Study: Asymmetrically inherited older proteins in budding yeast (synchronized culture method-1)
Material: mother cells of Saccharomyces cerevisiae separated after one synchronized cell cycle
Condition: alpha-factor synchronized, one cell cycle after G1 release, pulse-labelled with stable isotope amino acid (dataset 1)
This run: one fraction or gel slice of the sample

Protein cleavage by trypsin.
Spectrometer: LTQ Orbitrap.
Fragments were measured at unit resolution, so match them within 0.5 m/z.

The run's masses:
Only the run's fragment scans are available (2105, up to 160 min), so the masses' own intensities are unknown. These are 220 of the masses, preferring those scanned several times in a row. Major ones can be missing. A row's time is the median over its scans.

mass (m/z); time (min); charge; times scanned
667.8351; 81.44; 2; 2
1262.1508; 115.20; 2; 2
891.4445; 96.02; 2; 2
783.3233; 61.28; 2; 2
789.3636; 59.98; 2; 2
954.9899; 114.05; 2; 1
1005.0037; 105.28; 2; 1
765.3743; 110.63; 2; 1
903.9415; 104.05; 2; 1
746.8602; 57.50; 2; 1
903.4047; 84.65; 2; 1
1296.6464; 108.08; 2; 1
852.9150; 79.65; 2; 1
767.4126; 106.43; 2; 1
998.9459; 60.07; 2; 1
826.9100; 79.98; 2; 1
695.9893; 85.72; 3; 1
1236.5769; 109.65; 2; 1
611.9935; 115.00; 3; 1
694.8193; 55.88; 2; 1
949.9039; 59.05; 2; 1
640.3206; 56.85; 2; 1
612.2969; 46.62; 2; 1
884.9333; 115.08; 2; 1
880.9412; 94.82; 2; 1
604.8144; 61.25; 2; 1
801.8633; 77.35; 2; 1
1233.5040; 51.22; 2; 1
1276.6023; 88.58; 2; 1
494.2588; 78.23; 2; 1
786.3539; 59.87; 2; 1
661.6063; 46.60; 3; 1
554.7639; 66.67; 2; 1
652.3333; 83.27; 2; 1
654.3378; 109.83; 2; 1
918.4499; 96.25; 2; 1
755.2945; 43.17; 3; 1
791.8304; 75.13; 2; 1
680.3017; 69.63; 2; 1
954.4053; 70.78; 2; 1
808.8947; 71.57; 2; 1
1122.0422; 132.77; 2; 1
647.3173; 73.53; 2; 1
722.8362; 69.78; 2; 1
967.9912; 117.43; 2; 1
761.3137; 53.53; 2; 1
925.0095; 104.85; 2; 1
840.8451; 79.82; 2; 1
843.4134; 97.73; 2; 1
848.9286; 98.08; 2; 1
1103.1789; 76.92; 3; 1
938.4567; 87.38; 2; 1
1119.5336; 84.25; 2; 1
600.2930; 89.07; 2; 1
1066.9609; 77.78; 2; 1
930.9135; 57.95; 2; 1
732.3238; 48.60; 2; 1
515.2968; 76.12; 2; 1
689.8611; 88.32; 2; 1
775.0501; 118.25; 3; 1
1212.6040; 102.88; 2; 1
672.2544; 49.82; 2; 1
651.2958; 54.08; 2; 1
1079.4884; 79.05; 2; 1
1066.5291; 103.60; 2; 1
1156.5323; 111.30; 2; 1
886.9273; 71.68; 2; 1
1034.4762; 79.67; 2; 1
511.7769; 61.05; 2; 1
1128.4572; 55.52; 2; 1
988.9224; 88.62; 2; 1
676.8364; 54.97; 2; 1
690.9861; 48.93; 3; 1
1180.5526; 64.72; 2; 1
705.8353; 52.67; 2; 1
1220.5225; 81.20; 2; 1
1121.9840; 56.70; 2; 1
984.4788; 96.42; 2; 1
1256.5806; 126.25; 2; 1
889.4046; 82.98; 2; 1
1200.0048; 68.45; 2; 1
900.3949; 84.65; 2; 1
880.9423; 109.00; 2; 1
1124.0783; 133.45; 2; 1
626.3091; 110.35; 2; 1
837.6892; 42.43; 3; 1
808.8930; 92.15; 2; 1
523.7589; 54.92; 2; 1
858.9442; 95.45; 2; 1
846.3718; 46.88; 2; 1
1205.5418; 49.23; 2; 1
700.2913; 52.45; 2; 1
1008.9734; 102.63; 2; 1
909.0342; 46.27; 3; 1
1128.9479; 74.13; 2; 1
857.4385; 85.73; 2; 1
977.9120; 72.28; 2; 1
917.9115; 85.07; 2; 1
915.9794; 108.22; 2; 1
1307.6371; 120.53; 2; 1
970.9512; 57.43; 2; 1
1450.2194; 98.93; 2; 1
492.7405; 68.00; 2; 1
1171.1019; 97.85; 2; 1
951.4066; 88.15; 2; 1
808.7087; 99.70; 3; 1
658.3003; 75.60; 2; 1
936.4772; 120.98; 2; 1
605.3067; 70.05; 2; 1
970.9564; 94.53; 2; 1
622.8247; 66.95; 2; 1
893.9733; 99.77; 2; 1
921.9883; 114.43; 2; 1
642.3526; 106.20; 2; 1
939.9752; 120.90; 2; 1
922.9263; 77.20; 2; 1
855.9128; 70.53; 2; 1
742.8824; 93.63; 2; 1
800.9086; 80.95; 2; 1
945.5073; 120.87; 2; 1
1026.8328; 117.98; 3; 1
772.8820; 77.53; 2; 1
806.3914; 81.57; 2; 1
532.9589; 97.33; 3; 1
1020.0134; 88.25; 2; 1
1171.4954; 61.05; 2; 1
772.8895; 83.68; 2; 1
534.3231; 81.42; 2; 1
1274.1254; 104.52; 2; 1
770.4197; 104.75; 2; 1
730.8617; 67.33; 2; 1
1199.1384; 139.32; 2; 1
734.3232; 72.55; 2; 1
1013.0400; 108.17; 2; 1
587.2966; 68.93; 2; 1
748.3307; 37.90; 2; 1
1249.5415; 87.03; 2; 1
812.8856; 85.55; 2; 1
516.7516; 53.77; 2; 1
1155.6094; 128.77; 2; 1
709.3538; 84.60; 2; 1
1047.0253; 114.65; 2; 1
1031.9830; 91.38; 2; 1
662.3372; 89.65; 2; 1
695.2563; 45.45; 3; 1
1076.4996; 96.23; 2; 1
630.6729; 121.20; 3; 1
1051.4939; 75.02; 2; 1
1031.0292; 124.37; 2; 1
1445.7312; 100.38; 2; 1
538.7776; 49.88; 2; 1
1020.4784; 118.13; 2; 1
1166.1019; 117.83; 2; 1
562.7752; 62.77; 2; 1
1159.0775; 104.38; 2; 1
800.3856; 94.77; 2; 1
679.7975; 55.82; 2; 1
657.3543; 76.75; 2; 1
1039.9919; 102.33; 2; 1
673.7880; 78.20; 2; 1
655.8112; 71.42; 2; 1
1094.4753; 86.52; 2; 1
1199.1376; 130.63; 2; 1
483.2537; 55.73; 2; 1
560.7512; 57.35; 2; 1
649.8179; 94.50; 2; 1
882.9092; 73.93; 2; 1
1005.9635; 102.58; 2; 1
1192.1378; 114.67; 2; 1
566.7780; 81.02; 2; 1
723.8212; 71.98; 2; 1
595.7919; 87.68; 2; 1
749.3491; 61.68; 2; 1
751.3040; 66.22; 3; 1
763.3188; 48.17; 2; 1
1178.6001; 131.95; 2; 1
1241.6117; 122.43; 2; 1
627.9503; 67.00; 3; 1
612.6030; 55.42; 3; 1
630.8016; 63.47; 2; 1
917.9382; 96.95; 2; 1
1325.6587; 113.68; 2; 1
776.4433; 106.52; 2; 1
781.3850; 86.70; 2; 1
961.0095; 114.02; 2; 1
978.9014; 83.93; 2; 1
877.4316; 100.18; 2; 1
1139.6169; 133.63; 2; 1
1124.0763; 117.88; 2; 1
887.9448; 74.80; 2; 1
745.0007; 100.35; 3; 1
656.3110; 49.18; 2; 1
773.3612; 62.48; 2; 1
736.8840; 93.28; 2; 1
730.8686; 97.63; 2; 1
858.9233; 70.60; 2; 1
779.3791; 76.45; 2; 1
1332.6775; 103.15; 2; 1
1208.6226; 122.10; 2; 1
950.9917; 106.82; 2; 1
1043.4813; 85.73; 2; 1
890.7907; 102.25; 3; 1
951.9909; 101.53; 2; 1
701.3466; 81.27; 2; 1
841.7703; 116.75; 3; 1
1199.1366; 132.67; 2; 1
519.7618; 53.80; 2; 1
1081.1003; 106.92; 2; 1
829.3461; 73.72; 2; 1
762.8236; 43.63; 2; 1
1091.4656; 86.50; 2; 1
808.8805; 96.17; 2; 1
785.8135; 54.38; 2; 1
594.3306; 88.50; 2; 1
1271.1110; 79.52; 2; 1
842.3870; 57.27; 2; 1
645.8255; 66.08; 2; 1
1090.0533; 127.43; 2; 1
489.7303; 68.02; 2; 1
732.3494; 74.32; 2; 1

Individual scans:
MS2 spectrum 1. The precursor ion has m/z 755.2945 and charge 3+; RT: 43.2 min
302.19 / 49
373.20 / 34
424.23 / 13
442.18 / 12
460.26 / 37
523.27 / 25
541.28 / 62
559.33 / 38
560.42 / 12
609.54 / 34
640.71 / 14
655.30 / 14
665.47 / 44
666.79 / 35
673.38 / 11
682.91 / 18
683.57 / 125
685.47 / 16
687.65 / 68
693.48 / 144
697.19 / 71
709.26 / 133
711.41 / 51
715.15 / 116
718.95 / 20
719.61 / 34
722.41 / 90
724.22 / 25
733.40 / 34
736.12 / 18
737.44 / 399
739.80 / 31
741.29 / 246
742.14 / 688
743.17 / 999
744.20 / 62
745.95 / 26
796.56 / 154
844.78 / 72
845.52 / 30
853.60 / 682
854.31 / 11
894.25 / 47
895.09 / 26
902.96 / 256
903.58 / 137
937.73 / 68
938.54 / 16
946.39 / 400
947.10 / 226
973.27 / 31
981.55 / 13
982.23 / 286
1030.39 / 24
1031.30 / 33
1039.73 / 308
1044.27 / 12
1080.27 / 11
Best match: DADASVNSGDDGDNDSEANMHK - 90%
Assignments: 302.19 b3, 373.20 b4, 460.26 b5, 523.27 y9 2+, 541.28 b6-H2O, 559.33 b6, 560.42 b6 iso1, 609.54 y11 2+, 666.79 y12 2+, 693.48 y20 3+, 724.22 y13 2+, 796.56 y15 2+, 853.60 y16 2+, 902.96 y17 2+, 946.39 y18 2+, 982.23 y19 2+ or b20-H2O 2+, 1039.73 y20 2+

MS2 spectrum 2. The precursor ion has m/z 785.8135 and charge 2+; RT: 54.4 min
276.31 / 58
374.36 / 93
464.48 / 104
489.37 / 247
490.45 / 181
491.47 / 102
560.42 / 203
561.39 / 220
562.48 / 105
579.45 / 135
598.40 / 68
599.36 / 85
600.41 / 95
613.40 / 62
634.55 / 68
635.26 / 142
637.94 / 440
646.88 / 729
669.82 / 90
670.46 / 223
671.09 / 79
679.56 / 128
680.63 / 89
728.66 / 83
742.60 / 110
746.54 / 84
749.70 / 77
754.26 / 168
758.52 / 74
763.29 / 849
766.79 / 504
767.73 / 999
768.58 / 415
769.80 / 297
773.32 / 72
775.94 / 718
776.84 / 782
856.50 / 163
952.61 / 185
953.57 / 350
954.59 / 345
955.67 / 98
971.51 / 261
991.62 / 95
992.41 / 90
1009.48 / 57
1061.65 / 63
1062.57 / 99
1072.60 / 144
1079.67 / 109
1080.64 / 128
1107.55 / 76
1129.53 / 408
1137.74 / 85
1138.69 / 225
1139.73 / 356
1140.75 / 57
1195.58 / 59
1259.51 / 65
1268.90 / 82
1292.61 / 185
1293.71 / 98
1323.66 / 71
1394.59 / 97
Best match: YDYGTDNYDTSEK - 99%
Assignments: 276.31 y2, 561.39 y5-H2O, 562.48 y5-H2O iso1, 579.45 y5, 600.41 b5, 637.94 y11-H2O 2+, 646.88 y11 2+, 776.84 parent-H2O 2+, 856.50 y7, 971.51 y8, 1072.60 y9, 1107.55 b9, 1129.53 y10, 1292.61 y11, 1293.71 y11 iso1

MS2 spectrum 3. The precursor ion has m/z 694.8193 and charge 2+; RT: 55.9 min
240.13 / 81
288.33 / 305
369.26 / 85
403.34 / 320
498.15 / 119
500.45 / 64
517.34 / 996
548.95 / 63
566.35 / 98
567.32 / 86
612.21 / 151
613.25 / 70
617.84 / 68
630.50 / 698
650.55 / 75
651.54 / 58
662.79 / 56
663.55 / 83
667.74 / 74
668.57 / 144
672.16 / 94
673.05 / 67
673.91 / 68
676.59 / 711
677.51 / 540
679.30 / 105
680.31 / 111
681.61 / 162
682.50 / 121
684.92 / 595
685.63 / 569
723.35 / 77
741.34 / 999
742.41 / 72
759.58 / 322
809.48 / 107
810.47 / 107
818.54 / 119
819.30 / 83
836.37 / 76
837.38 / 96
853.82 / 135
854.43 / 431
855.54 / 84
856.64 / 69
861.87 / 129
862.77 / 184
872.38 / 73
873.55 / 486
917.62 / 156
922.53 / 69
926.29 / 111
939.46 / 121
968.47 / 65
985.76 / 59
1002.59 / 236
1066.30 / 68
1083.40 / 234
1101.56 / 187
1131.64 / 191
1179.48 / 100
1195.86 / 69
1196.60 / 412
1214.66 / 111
Best match: EQEENEINDIR - 99%
Assignments: 240.13 b2-H2O, 288.33 y2, 369.26 b3-H2O, 403.34 y3, 500.45 y4-NH3, 517.34 y4, 566.35 y9 2+, 630.50 y5, 685.63 parent-H2O 2+, 741.34 b6-H2O, 759.58 y6, 854.43 b7-H2O, 855.54 b7-H2O iso1, 872.38 b7, 873.55 y7, 968.47 b8-H2O, 1002.59 y8, 1101.56 b9, 1131.64 y9, 1196.60 b10-H2O, 1214.66 b10

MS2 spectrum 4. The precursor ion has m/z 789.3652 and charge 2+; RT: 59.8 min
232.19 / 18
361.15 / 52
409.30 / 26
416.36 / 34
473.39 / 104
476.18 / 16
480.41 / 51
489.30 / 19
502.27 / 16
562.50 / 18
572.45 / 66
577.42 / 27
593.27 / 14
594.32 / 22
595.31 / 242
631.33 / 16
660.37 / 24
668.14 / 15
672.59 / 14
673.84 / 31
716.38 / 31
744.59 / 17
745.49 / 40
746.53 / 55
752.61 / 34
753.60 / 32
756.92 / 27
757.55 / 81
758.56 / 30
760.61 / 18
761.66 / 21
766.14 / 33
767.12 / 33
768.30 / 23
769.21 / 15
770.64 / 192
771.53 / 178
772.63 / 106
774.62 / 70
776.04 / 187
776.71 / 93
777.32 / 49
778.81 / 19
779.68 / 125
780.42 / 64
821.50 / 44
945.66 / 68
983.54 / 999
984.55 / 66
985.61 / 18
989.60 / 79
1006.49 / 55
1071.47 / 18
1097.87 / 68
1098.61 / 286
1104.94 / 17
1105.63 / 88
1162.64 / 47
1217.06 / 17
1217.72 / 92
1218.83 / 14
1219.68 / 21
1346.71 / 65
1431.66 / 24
Best match: AC[+57.0215]ELDPEGQVGGPDK[+6.0201] - 30%
Assignments: 361.15 b3, 673.84 y13 2+, 745.49 y8-H2O, 746.53 y8-NH3, 780.42 parent-H2O 2+, 983.54 b9-NH3, 984.55 b9-NH3 iso1, 989.60 y10, 1217.72 y12, 1218.83 y12 iso1, 1346.71 y13

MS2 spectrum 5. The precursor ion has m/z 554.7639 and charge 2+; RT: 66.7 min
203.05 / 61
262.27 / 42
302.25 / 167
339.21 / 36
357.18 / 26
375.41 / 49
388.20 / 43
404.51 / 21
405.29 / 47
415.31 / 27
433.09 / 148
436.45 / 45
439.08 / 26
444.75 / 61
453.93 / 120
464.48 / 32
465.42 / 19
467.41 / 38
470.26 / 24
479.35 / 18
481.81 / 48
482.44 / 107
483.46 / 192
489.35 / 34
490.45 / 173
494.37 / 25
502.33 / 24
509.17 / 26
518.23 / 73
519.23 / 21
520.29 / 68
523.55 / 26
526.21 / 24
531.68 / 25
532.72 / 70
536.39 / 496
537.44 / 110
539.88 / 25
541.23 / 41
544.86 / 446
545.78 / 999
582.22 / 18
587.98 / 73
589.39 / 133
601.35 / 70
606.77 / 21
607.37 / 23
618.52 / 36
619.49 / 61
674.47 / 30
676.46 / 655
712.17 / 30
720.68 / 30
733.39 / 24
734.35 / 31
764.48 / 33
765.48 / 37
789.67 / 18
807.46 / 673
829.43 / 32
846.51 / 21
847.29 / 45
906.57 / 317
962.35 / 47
Best match: SDVMSVDIDK - 99%
Assignments: 203.05 b2, 262.27 y2, 302.25 b3, 375.41 y3, 405.29 a4, 415.31 b4-H2O, 433.09 b4, 453.93 y8 2+, 490.45 y4, 520.29 b5, 545.78 parent-H2O 2+, 589.39 y5, 601.35 b6-H2O, 619.49 b6, 676.46 y6, 734.35 b7, 807.46 y7, 829.43 b8-H2O, 906.57 y8

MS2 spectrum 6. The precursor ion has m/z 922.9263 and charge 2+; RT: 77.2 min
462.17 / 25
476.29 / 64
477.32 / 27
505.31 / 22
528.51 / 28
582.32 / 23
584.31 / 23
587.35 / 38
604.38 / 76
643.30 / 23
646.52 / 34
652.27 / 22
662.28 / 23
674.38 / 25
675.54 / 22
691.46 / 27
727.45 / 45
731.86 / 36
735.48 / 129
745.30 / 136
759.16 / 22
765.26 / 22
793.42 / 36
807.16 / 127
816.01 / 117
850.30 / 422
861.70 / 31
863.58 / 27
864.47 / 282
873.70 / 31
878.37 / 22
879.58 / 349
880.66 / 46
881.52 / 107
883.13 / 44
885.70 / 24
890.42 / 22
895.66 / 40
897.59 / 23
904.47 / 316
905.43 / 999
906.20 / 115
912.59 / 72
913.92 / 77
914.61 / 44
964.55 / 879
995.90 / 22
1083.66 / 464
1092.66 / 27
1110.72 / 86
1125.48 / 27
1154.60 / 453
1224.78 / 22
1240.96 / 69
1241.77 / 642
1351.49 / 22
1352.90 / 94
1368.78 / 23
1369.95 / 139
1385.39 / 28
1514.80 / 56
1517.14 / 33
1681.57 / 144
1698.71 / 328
Best match: VDNFQSALNDC[+57.0215]DEAIK[+6.0201] - 90%
Assignments: 476.29 b4, 477.32 b4 iso1, 587.35 b5-NH3, 604.38 b5, 674.38 b6-NH3, 691.46 b6, 745.30 b7-NH3, 759.16 y13 2+, 807.16 y14-H2O 2+, 816.01 y14 2+, 864.47 y15-H2O 2+, 873.70 y15 2+, 1083.66 y9, 1154.60 y10, 1224.78 y11-NH3, 1241.77 y11, 1352.90 y12-NH3, 1369.95 y12

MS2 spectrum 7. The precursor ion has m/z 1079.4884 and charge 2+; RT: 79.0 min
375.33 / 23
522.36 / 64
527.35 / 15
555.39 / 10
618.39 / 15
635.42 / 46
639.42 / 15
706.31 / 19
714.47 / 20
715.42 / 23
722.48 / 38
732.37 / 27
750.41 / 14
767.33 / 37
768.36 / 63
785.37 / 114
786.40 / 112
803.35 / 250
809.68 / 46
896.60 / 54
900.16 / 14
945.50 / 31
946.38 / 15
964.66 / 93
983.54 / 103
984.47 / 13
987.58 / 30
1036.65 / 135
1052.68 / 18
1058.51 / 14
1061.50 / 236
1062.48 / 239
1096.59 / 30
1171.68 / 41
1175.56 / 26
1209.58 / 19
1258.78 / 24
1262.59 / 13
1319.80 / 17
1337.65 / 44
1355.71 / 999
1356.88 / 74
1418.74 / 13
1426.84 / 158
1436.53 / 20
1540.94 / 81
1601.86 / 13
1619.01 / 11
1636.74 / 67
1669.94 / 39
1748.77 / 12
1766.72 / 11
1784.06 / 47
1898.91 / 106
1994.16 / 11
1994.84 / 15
Best match: TEEEENAPSSTSSSSIFDIK - 99%
Assignments: 375.33 y3, 522.36 y4, 635.42 y5, 715.42 b6-NH3, 722.48 y6, 732.37 b6, 785.37 b7-H2O, 803.35 b7, 809.68 y7, 896.60 y8, 964.66 y18 2+, 983.54 y9, 984.47 y9 iso1, 987.58 b9, 1171.68 y11, 1175.56 b11, 1258.78 y12, 1262.59 b12, 1337.65 y13-H2O, 1355.71 y13, 1356.88 y13 iso1, 1426.84 y14, 1436.53 b14, 1540.94 y15, 1636.74 b16, 1669.94 y16, 1898.91 b18

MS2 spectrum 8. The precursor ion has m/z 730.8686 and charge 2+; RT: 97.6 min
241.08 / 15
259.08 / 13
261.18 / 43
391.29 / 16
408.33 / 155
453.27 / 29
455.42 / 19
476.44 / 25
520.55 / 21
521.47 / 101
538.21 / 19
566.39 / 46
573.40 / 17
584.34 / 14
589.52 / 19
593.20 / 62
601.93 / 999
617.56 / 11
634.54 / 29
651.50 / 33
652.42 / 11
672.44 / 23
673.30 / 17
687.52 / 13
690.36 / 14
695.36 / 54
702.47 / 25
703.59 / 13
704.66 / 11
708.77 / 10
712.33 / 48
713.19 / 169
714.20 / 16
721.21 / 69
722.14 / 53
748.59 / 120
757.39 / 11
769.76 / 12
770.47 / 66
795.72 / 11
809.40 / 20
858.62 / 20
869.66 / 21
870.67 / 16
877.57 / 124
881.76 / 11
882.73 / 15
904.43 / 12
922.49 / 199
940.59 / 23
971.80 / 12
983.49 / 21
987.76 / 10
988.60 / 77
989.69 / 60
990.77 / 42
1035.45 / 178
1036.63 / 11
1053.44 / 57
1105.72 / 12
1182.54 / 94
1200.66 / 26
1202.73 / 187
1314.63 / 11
Best match: EEPDLENLLFNK - 99%
Assignments: 261.18 y2, 408.33 y3, 453.27 b4-H2O, 521.47 y4, 566.39 b5-H2O, 601.93 y10 2+, 634.54 y5, 695.36 b6-H2O, 713.19 b6, 714.20 b6 iso1, 748.59 y6, 877.57 y7, 922.49 b8-H2O, 940.59 b8, 1035.45 b9-H2O, 1053.44 b9, 1182.54 b10-H2O, 1200.66 b10, 1202.73 y10

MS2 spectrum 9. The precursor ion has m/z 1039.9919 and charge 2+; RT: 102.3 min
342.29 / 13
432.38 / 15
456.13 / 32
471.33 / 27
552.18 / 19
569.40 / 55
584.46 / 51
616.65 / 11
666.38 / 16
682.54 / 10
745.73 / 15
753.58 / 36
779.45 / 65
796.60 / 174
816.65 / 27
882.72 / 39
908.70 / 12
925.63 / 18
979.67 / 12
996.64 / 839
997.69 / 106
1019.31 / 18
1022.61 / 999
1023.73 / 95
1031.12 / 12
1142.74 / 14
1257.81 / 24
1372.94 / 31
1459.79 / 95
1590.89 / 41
Best match: ENNMMSDDVNLAELAALTK - 90%
Assignments: 432.38 y4, 471.33 b4-H2O, 816.65 y8, 1257.81 y12, 1372.94 y13, 1459.79 y14, 1590.89 y15

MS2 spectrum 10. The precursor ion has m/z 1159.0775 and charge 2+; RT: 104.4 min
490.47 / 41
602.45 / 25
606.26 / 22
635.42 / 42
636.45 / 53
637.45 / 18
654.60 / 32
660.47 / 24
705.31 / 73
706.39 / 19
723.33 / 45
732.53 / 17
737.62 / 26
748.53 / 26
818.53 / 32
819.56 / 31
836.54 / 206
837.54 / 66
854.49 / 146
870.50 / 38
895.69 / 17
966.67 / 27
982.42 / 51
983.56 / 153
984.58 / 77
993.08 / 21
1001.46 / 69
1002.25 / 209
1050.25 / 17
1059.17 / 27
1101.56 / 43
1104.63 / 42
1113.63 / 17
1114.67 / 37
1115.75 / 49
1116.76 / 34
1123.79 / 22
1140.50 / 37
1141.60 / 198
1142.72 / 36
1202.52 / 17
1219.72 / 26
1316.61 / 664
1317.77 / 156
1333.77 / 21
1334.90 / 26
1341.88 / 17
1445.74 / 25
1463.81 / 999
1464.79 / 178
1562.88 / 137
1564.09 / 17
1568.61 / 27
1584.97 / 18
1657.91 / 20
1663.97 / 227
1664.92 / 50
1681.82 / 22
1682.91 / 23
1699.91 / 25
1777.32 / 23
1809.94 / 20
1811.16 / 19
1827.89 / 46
Best match: LSNPELTVFPDSLEDAVDIDK - 99%
Assignments: 490.47 y4, 636.45 b6-H2O, 654.60 b6, 660.47 y6, 737.62 b7-H2O, 836.54 b8-H2O, 854.49 b8, 983.56 b9-H2O, 1001.46 b9, 1002.25 y18 2+, 1059.17 y19 2+, 1104.63 y10, 1219.72 y11, 1316.61 y12, 1317.77 y12 iso1, 1445.74 y13-H2O, 1463.81 y13, 1464.79 y13 iso1, 1562.88 y14, 1657.91 b15, 1663.97 y15, 1664.92 y15 iso1, 1809.94 b17-H2O, 1827.89 b17

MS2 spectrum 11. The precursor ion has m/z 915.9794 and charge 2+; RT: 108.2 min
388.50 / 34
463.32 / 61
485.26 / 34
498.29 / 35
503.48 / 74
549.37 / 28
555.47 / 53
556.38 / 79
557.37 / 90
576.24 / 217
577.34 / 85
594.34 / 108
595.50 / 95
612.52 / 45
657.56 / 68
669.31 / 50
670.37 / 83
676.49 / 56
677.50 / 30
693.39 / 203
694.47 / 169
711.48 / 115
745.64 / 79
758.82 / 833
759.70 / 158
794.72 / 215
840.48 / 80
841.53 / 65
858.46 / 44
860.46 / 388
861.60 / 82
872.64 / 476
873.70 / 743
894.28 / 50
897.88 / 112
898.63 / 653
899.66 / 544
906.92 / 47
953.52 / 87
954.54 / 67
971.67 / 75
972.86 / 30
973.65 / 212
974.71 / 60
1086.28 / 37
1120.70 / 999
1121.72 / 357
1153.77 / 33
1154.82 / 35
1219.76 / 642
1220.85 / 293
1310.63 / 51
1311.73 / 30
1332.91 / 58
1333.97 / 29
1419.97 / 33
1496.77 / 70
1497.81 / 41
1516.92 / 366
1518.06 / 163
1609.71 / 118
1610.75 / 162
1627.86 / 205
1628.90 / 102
Best match: ENAPSIVFIDEIDAIGK - 99%
Assignments: 388.50 y4, 503.48 y5, 594.34 b6-H2O, 612.52 b6, 693.39 b7-H2O, 711.48 b7, 745.64 y7, 758.82 y14 2+, 794.72 y15 2+, 840.48 b8-H2O, 858.46 b8, 860.46 y8, 861.60 y8 iso1, 953.52 b9-H2O, 971.67 b9, 972.86 b9 iso1, 973.65 y9, 974.71 y9 iso1, 1120.70 y10, 1121.72 y10 iso1, 1219.76 y11, 1220.85 y11 iso1, 1310.63 b12-H2O, 1332.91 y12, 1333.97 y12 iso1, 1419.97 y13, 1496.77 b14-H2O, 1516.92 y14, 1518.06 y14 iso1, 1627.86 b15, 1628.90 b15 iso1

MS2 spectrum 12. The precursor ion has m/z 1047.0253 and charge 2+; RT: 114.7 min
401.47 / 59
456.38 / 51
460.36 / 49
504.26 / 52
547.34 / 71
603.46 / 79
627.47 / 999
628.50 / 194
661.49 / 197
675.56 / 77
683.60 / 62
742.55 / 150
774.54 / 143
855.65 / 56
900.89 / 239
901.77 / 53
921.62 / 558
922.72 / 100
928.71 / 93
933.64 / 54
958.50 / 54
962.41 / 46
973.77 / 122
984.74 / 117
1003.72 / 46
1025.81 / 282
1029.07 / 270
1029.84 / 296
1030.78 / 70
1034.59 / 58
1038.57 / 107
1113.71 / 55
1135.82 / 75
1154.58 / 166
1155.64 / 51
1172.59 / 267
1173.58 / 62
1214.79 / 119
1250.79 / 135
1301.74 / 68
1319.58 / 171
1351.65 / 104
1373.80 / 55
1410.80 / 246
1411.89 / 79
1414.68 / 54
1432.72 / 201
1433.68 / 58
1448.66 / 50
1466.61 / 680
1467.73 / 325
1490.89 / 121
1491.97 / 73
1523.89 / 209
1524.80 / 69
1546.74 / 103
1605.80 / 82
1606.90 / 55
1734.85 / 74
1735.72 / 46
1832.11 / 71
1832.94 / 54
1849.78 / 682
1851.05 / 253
Best match: LLDDILC[+57.0215]DTIFLNSTDPK - 99%
Assignments: 460.36 y4, 547.34 y5, 661.49 y6, 683.60 b6, 774.54 y7, 921.62 y8, 922.72 y8 iso1, 958.50 b8, 1034.59 y9, 1135.82 y10, 1154.58 b10-H2O, 1155.64 b10-H2O iso1, 1172.59 b10, 1173.58 b10 iso1, 1250.79 y11, 1301.74 b11-H2O, 1410.80 y12, 1411.89 y12 iso1, 1432.72 b12, 1433.68 b12 iso1, 1523.89 y13, 1524.80 y13 iso1, 1832.11 b16-H2O

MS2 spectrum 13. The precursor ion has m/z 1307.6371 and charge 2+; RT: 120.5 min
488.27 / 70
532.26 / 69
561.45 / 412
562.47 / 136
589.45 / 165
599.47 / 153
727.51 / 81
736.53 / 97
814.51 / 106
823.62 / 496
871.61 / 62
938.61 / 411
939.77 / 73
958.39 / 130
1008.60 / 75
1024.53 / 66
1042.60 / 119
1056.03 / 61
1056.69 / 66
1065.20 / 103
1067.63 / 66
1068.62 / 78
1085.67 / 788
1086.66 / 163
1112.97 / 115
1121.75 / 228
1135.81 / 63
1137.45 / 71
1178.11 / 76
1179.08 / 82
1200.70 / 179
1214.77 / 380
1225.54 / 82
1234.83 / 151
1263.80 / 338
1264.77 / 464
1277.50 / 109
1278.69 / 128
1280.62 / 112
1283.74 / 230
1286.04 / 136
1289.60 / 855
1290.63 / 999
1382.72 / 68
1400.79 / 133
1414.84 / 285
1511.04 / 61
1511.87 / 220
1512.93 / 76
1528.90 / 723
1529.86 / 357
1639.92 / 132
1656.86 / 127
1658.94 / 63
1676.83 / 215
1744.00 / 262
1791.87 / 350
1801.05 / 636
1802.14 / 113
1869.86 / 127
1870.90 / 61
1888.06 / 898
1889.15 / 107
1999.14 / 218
Best match: AWDLLQSGSQNISEFDSFTDILK - 99%
Assignments: 488.27 y4, 589.45 y5, 599.47 b5, 727.51 b6, 736.53 y6, 814.51 b7, 823.62 y7, 871.61 b8, 938.61 y8, 939.77 y8 iso1, 1008.60 y18 2+, 1065.20 y19 2+, 1067.63 y9-H2O, 1085.67 y9, 1086.66 b10, 1121.75 y20 2+, 1179.08 y21 2+, 1200.70 b11, 1214.77 y10, 1283.74 y11-H2O, 1382.72 b13-H2O, 1400.79 b13, 1414.84 y12, 1511.04 y13-H2O, 1511.87 b14-H2O or y13-NH3, 1528.90 y13, 1639.92 y14-NH3, 1656.86 y14, 1658.94 b15-H2O, 1676.83 b15, 1744.00 y15, 1791.87 b16, 1801.05 y16, 1802.14 y16 iso1, 1888.06 y17, 1889.15 y17 iso1, 1999.14 y18-NH3

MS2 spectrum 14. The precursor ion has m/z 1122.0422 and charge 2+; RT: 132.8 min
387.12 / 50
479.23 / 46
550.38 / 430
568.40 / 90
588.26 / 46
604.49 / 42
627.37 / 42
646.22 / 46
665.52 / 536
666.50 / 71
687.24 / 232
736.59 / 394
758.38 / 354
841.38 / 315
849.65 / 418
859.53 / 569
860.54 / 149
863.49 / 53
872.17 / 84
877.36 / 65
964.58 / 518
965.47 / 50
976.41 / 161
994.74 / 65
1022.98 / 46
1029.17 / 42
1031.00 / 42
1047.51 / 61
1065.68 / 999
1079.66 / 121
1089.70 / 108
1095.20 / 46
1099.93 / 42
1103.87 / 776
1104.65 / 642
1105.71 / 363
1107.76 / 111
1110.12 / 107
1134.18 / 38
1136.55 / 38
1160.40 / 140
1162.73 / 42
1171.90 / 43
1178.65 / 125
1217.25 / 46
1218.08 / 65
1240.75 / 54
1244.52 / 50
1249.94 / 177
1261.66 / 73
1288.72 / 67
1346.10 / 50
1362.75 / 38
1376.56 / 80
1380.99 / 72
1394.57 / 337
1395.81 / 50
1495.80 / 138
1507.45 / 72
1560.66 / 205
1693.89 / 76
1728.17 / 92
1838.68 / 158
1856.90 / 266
Best match: MEAALTMDMLATDLADYLVR - 99%
Assignments: 550.38 y4, 665.52 y5, 666.50 y5 iso1, 736.59 y6, 849.65 y7, 863.49 b8, 964.58 y8, 965.47 y8 iso1, 976.41 b9-H2O, 994.74 b9, 1065.68 y9, 1079.66 a10, 1089.70 b10-H2O, 1107.76 b10, 1136.55 y10, 1178.65 b11, 1249.94 y11, 1261.66 b12-H2O, 1362.75 y12-H2O, 1376.56 b13-H2O, 1380.99 y12, 1394.57 b13, 1495.80 y13, 1560.66 b15-H2O, 1693.89 b16, 1728.17 y15, 1856.90 b17

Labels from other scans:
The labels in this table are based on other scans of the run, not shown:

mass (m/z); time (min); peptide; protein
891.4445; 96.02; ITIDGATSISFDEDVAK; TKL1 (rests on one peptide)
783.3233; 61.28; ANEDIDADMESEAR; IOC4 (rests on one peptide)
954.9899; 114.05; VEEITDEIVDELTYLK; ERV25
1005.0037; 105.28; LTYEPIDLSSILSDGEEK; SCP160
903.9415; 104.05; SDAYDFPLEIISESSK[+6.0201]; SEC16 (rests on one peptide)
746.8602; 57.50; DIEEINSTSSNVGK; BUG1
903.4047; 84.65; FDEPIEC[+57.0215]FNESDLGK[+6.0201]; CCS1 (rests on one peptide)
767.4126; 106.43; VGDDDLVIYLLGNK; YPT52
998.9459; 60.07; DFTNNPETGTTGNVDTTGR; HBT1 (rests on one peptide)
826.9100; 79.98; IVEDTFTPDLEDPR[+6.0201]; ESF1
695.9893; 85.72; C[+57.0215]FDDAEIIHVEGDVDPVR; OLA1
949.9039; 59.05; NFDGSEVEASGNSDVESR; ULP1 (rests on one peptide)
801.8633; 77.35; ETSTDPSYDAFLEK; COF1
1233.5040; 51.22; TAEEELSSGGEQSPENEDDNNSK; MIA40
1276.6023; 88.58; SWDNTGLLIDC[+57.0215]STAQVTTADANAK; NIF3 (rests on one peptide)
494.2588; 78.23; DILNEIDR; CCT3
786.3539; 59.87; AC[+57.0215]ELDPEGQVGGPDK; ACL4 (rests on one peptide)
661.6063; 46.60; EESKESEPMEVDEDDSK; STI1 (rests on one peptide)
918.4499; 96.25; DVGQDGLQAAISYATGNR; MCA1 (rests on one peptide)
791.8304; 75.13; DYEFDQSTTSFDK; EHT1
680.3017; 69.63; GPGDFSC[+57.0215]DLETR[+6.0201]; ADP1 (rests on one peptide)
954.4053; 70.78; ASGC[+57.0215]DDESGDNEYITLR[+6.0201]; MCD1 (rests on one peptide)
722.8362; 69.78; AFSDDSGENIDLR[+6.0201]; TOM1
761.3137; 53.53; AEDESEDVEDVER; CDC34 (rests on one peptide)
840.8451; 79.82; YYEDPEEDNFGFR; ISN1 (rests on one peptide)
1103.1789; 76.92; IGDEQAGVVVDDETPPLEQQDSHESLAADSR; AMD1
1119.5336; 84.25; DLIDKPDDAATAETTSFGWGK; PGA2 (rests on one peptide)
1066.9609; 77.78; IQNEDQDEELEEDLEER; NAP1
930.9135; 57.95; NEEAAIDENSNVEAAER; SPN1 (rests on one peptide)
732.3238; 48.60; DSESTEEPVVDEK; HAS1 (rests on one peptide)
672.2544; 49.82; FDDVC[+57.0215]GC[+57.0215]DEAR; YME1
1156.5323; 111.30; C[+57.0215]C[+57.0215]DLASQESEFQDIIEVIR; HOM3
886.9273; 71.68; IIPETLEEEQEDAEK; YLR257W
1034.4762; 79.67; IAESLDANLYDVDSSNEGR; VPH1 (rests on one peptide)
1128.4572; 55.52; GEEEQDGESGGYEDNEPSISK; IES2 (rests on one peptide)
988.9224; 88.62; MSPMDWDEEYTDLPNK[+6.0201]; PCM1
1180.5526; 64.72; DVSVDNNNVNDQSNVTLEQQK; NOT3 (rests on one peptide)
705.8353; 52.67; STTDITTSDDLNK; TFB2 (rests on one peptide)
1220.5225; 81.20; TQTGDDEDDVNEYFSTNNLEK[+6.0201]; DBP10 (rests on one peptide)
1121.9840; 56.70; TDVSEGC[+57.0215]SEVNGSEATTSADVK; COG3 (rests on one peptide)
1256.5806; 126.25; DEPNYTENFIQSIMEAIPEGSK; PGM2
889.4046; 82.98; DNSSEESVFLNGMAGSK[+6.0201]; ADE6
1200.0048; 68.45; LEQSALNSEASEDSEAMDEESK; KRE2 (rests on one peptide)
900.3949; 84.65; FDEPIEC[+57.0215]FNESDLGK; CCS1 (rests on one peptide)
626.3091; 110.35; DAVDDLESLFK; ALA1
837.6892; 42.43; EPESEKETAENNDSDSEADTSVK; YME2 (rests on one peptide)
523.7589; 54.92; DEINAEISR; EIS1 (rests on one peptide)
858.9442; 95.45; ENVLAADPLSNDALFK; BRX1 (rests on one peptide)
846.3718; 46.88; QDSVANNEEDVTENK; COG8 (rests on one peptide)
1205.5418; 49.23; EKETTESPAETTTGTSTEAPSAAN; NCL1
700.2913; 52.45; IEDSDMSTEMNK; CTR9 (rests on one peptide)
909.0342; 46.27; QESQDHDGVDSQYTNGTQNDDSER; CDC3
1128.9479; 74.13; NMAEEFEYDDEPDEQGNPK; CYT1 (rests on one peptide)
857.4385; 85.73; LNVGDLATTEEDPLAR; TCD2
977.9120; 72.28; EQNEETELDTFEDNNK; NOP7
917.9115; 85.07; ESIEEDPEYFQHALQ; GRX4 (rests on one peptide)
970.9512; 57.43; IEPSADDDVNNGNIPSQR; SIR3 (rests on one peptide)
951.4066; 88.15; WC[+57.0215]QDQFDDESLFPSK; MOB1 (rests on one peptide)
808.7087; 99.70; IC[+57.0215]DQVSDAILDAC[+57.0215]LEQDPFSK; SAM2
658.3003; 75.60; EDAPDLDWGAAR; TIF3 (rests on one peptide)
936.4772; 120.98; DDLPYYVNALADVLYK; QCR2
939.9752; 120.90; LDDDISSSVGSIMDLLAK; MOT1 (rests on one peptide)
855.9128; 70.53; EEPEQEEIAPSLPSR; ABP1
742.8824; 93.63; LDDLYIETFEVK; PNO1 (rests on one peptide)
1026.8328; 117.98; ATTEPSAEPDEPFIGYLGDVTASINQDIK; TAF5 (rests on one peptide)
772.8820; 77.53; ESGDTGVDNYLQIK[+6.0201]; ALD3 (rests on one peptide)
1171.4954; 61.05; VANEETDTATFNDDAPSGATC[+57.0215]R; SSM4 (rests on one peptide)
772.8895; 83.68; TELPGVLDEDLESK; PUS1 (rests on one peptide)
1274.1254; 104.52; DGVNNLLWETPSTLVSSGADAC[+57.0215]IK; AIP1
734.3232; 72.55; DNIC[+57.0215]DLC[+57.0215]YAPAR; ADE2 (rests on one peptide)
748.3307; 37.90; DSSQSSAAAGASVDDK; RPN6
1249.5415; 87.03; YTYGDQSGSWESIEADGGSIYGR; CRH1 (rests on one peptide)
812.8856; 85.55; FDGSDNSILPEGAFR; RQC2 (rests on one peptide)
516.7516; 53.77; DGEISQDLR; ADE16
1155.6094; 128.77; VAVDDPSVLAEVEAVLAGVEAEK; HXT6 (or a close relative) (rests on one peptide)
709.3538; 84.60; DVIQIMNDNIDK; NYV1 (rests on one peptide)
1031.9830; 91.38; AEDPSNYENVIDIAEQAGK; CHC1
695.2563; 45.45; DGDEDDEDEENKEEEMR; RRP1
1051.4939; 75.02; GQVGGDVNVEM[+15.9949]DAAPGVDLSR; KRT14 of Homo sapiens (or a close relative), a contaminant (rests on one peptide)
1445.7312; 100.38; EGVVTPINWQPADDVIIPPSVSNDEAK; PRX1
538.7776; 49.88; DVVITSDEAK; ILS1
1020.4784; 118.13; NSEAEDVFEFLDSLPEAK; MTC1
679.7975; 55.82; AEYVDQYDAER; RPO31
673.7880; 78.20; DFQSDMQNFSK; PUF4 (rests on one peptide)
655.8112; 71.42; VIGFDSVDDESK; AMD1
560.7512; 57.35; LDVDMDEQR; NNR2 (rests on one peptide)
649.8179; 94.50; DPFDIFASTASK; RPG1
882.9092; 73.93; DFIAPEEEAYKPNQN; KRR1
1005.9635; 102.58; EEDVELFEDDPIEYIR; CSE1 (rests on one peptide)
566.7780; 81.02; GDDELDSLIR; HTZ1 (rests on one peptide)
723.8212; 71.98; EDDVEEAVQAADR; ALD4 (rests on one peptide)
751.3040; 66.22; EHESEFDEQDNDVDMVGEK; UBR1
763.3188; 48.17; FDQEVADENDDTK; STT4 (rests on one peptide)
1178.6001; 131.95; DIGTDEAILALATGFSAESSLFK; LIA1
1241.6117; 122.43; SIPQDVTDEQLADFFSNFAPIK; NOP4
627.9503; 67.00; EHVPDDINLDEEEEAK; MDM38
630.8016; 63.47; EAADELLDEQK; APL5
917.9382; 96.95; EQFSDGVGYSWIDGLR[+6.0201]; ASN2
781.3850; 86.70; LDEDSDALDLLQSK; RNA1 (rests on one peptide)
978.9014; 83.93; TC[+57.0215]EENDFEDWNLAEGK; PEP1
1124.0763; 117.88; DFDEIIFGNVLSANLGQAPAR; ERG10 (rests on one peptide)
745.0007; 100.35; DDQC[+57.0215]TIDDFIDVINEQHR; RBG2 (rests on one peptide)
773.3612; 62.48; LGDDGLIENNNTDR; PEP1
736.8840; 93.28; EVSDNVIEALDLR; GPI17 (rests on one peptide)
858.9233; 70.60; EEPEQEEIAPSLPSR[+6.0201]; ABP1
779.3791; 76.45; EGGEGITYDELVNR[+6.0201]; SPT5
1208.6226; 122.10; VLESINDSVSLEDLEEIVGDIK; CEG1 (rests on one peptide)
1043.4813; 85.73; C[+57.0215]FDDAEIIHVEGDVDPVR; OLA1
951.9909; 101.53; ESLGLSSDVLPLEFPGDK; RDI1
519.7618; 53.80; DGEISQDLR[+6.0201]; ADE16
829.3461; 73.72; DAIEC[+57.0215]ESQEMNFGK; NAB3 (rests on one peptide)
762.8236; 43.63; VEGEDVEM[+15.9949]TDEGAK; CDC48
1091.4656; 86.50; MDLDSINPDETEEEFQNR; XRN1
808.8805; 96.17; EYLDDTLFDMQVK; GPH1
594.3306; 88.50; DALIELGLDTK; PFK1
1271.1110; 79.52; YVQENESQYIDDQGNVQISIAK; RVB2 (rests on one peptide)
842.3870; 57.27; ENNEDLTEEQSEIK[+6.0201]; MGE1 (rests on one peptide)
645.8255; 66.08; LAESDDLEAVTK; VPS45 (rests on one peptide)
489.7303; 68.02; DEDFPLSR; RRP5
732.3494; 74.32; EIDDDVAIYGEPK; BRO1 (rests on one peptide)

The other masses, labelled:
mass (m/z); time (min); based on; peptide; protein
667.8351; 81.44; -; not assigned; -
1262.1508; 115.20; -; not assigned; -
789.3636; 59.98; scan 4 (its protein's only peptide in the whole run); AC[+57.0215]ELDPEGQVGGPDK[+6.0201] (only a guess); ACL4, if the peptide is right (rests on one peptide)
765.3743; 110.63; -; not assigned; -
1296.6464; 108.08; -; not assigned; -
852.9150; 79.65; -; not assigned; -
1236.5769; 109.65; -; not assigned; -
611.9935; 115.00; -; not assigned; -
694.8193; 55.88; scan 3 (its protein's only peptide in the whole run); EQEENEINDIR; DRE2 (rests on one peptide)
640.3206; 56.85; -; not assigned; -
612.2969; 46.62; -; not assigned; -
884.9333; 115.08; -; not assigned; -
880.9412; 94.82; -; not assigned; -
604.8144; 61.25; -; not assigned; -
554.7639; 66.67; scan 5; SDVMSVDIDK; ASC1
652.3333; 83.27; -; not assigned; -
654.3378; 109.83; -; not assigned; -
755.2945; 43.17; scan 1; DADASVNSGDDGDNDSEANMHK; HAL5
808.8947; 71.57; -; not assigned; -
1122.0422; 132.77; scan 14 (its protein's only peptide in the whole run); MEAALTMDMLATDLADYLVR; ARG4 (rests on one peptide)
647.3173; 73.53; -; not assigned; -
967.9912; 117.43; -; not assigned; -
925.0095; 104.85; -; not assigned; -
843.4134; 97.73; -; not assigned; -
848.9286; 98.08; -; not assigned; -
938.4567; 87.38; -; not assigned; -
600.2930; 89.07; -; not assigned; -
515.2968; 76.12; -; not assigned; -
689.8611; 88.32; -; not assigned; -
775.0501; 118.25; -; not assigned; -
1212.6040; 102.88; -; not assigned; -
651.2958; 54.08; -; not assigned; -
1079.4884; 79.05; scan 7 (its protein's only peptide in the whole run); TEEEENAPSSTSSSSIFDIK; TOP2 (rests on one peptide)
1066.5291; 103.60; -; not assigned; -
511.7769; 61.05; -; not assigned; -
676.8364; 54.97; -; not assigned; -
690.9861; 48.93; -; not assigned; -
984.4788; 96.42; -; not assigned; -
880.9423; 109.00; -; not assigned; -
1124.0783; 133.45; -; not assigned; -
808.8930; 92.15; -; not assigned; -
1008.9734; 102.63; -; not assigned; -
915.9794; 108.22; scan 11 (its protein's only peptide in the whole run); ENAPSIVFIDEIDAIGK; YTA12 (rests on one peptide)
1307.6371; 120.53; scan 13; AWDLLQSGSQNISEFDSFTDILK; RPN12
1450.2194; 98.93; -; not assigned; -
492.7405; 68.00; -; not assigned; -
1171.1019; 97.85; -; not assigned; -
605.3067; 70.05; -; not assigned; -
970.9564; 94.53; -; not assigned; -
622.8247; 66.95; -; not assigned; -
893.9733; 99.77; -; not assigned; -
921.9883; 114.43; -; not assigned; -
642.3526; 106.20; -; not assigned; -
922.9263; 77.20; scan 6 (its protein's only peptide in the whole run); VDNFQSALNDC[+57.0215]DEAIK[+6.0201]; PPT1 (rests on one peptide)
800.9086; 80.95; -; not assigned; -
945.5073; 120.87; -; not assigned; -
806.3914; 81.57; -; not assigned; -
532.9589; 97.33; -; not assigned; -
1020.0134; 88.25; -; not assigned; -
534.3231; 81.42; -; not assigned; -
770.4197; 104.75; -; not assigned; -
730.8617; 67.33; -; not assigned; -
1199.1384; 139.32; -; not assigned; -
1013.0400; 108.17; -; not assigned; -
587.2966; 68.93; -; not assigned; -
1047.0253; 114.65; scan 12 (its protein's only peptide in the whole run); LLDDILC[+57.0215]DTIFLNSTDPK; UBP2 (rests on one peptide)
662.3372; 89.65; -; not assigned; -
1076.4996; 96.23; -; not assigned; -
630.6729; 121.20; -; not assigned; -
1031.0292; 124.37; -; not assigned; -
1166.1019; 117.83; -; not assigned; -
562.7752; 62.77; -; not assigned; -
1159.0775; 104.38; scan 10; LSNPELTVFPDSLEDAVDIDK; UBR1
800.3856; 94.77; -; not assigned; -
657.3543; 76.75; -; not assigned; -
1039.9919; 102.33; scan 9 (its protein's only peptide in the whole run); ENNMMSDDVNLAELAALTK; SEC18 (rests on one peptide)
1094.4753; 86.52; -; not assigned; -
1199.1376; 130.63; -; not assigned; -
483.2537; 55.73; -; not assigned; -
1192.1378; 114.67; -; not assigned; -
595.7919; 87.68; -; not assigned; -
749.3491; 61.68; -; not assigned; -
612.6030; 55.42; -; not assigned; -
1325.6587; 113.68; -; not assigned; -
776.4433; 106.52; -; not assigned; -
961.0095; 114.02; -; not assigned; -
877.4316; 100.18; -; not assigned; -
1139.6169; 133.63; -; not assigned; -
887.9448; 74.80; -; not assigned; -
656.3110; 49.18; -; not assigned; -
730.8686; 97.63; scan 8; EEPDLENLLFNK; GND1
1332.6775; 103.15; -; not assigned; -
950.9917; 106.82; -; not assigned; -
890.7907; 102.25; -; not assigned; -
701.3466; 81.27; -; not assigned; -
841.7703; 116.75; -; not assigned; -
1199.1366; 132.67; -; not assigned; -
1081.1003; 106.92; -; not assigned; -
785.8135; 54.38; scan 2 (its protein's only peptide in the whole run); YDYGTDNYDTSEK; INP52 (rests on one peptide)
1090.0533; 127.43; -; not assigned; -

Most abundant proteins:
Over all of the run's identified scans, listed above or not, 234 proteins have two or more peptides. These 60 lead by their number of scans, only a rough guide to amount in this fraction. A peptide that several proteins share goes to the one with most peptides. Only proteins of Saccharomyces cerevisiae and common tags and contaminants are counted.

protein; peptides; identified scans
Pyruvate kinase 1 (CDC19, P00549); 3; 65
Enolase 2 (ENO2, P00925) (or a close relative); 3; 37
Phosphoglycerate kinase (PGK1, P00560); 4; 28
Elongation factor 2 (EFT1, P32324); 6; 20
Peroxiredoxin TSA1 (TSA1, P34760); 2; 20
ATP-dependent molecular chaperone HSC82 (HSC82, P15108); 6; 14
Heat shock protein SSA1 (SSA1, P10591) (or a close relative); 3; 13
Ribosome-associated molecular chaperone SSB2 (SSB2, P40150) (or a close relative); 4; 9
Transposon Ty1-DR6 Gag-Pol polyprotein (TY1B-DR6, P0C2I3) (or a close relative); 3; 9
Plasma membrane ATPase 1 (PMA1, P05030); 3; 9
Asparagine--tRNA ligase, cytoplasmic (DED81, P38707); 5; 8
Large ribosomal subunit protein uL3 (RPL3, P14126); 3; 8
Eukaryotic translation initiation factor 5A-1 (HYP2, P23301); 2; 8
Small ribosomal subunit protein eS4B (RPS4B, P0CX36); 2; 8
Acetyl-CoA carboxylase (ACC1, Q00955); 5; 7
Transcription elongation factor SPT5 (SPT5, P27692); 5; 6
Cell division control protein 48 (CDC48, P25694); 5; 6
ATP-dependent 6-phosphofructokinase subunit alpha (PFK1, P16861); 4; 6
Large ribosomal subunit protein uL18 (RPL5, P26321); 2; 6
Small ribosomal subunit protein RACK1 (ASC1, P38011); 2; 6
Fatty acid synthase subunit alpha (FAS2, P19097); 5; 5
Fatty acid synthase subunit beta (FAS1, P07149); 5; 5
3-isopropylmalate dehydratase (LEU1, P07264); 4; 5
Vacuolar protein sorting/targeting protein VPS10 (PEP1, P32319); 4; 5
Asparagine synthetase [glutamine-hydrolyzing] 2 (ASN2, P49090); 4; 5
Carbamoyl phosphate synthase arginine-specific large chain (CPA2, P03965); 4; 5
Multifunctional protein URA2 (URA2, P07259); 4; 5
Isoleucine--tRNA ligase, cytoplasmic (ILS1, P09436); 4; 5
[NU+] prion formation protein 1 (NEW1, Q08972); 4; 5
Glutamine--fructose-6-phosphate aminotransferase [isomerizing] (GFA1, P14742); 4; 5
Stress protein DDR48 (DDR48, P18899); 3; 5
Glycine--tRNA ligase 1, mitochondrial (GRS1, P38088); 3; 5
Cofilin (COF1, Q03048); 3; 5
Import motor subunit, mitochondrial (SSC1, P0CS90); 3; 5
Reduced viability upon starvation protein 167 (RVS167, P39743); 2; 5
Heat shock protein 60, mitochondrial (HSP60, P19882); 4; 4
Periodic tryptophan protein 1 (PWP1, P21304); 4; 4
eIF-2-alpha kinase activator GCN1 (GCN1, P33892); 4; 4
Pescadillo homolog (NOP7, P53261); 4; 4
Hexokinase-1 (HXK1, P04806); 4; 4
Aminopeptidase 2, mitochondrial (APE2, P32454); 4; 4
Alanine--tRNA ligase, mitochondrial (ALA1, P40825); 4; 4
Eukaryotic initiation factor 4F subunit p150 (TIF4631, P39935); 4; 4
DNA-directed RNA polymerase I subunit RPA190 (RPA190, P10964); 3; 4
T-complex protein 1 subunit beta (CCT2, P39076); 3; 4
Phosphoacetylglucosamine mutase (PCM1, P38628); 3; 4
Coatomer subunit beta' (SEC27, P41811); 3; 4
Obg-like ATPase 1 (OLA1, P38219); 3; 4
Clathrin heavy chain (CHC1, P22137); 3; 4
Homocitrate synthase, cytosolic isozyme (LYS20, P48570) (or a close relative); 3; 4
Bifunctional purine biosynthesis protein ADE16 (ADE16, P54113); 3; 4
T-complex protein 1 subunit gamma (CCT3, P39077); 3; 4
Ribosomal RNA-processing protein 1 (RRP1, P35178); 3; 4
Valine--tRNA ligase, mitochondrial (VAS1, P07806); 3; 4
Actin cytoskeleton-regulatory complex protein SLA1 (SLA1, P32790); 3; 4
Protein SSD1 (SSD1, P24276); 3; 4
ABC transporter ATP-binding protein ARB1 (ARB1, P40024); 3; 4
1,3-beta-glucan synthase component FKS1 (FKS1, P38631); 3; 4
Suppressor protein STM1 (STM1, P39015); 3; 4
ATP-dependent RNA helicase eIF4A (TIF1, P10081); 2; 4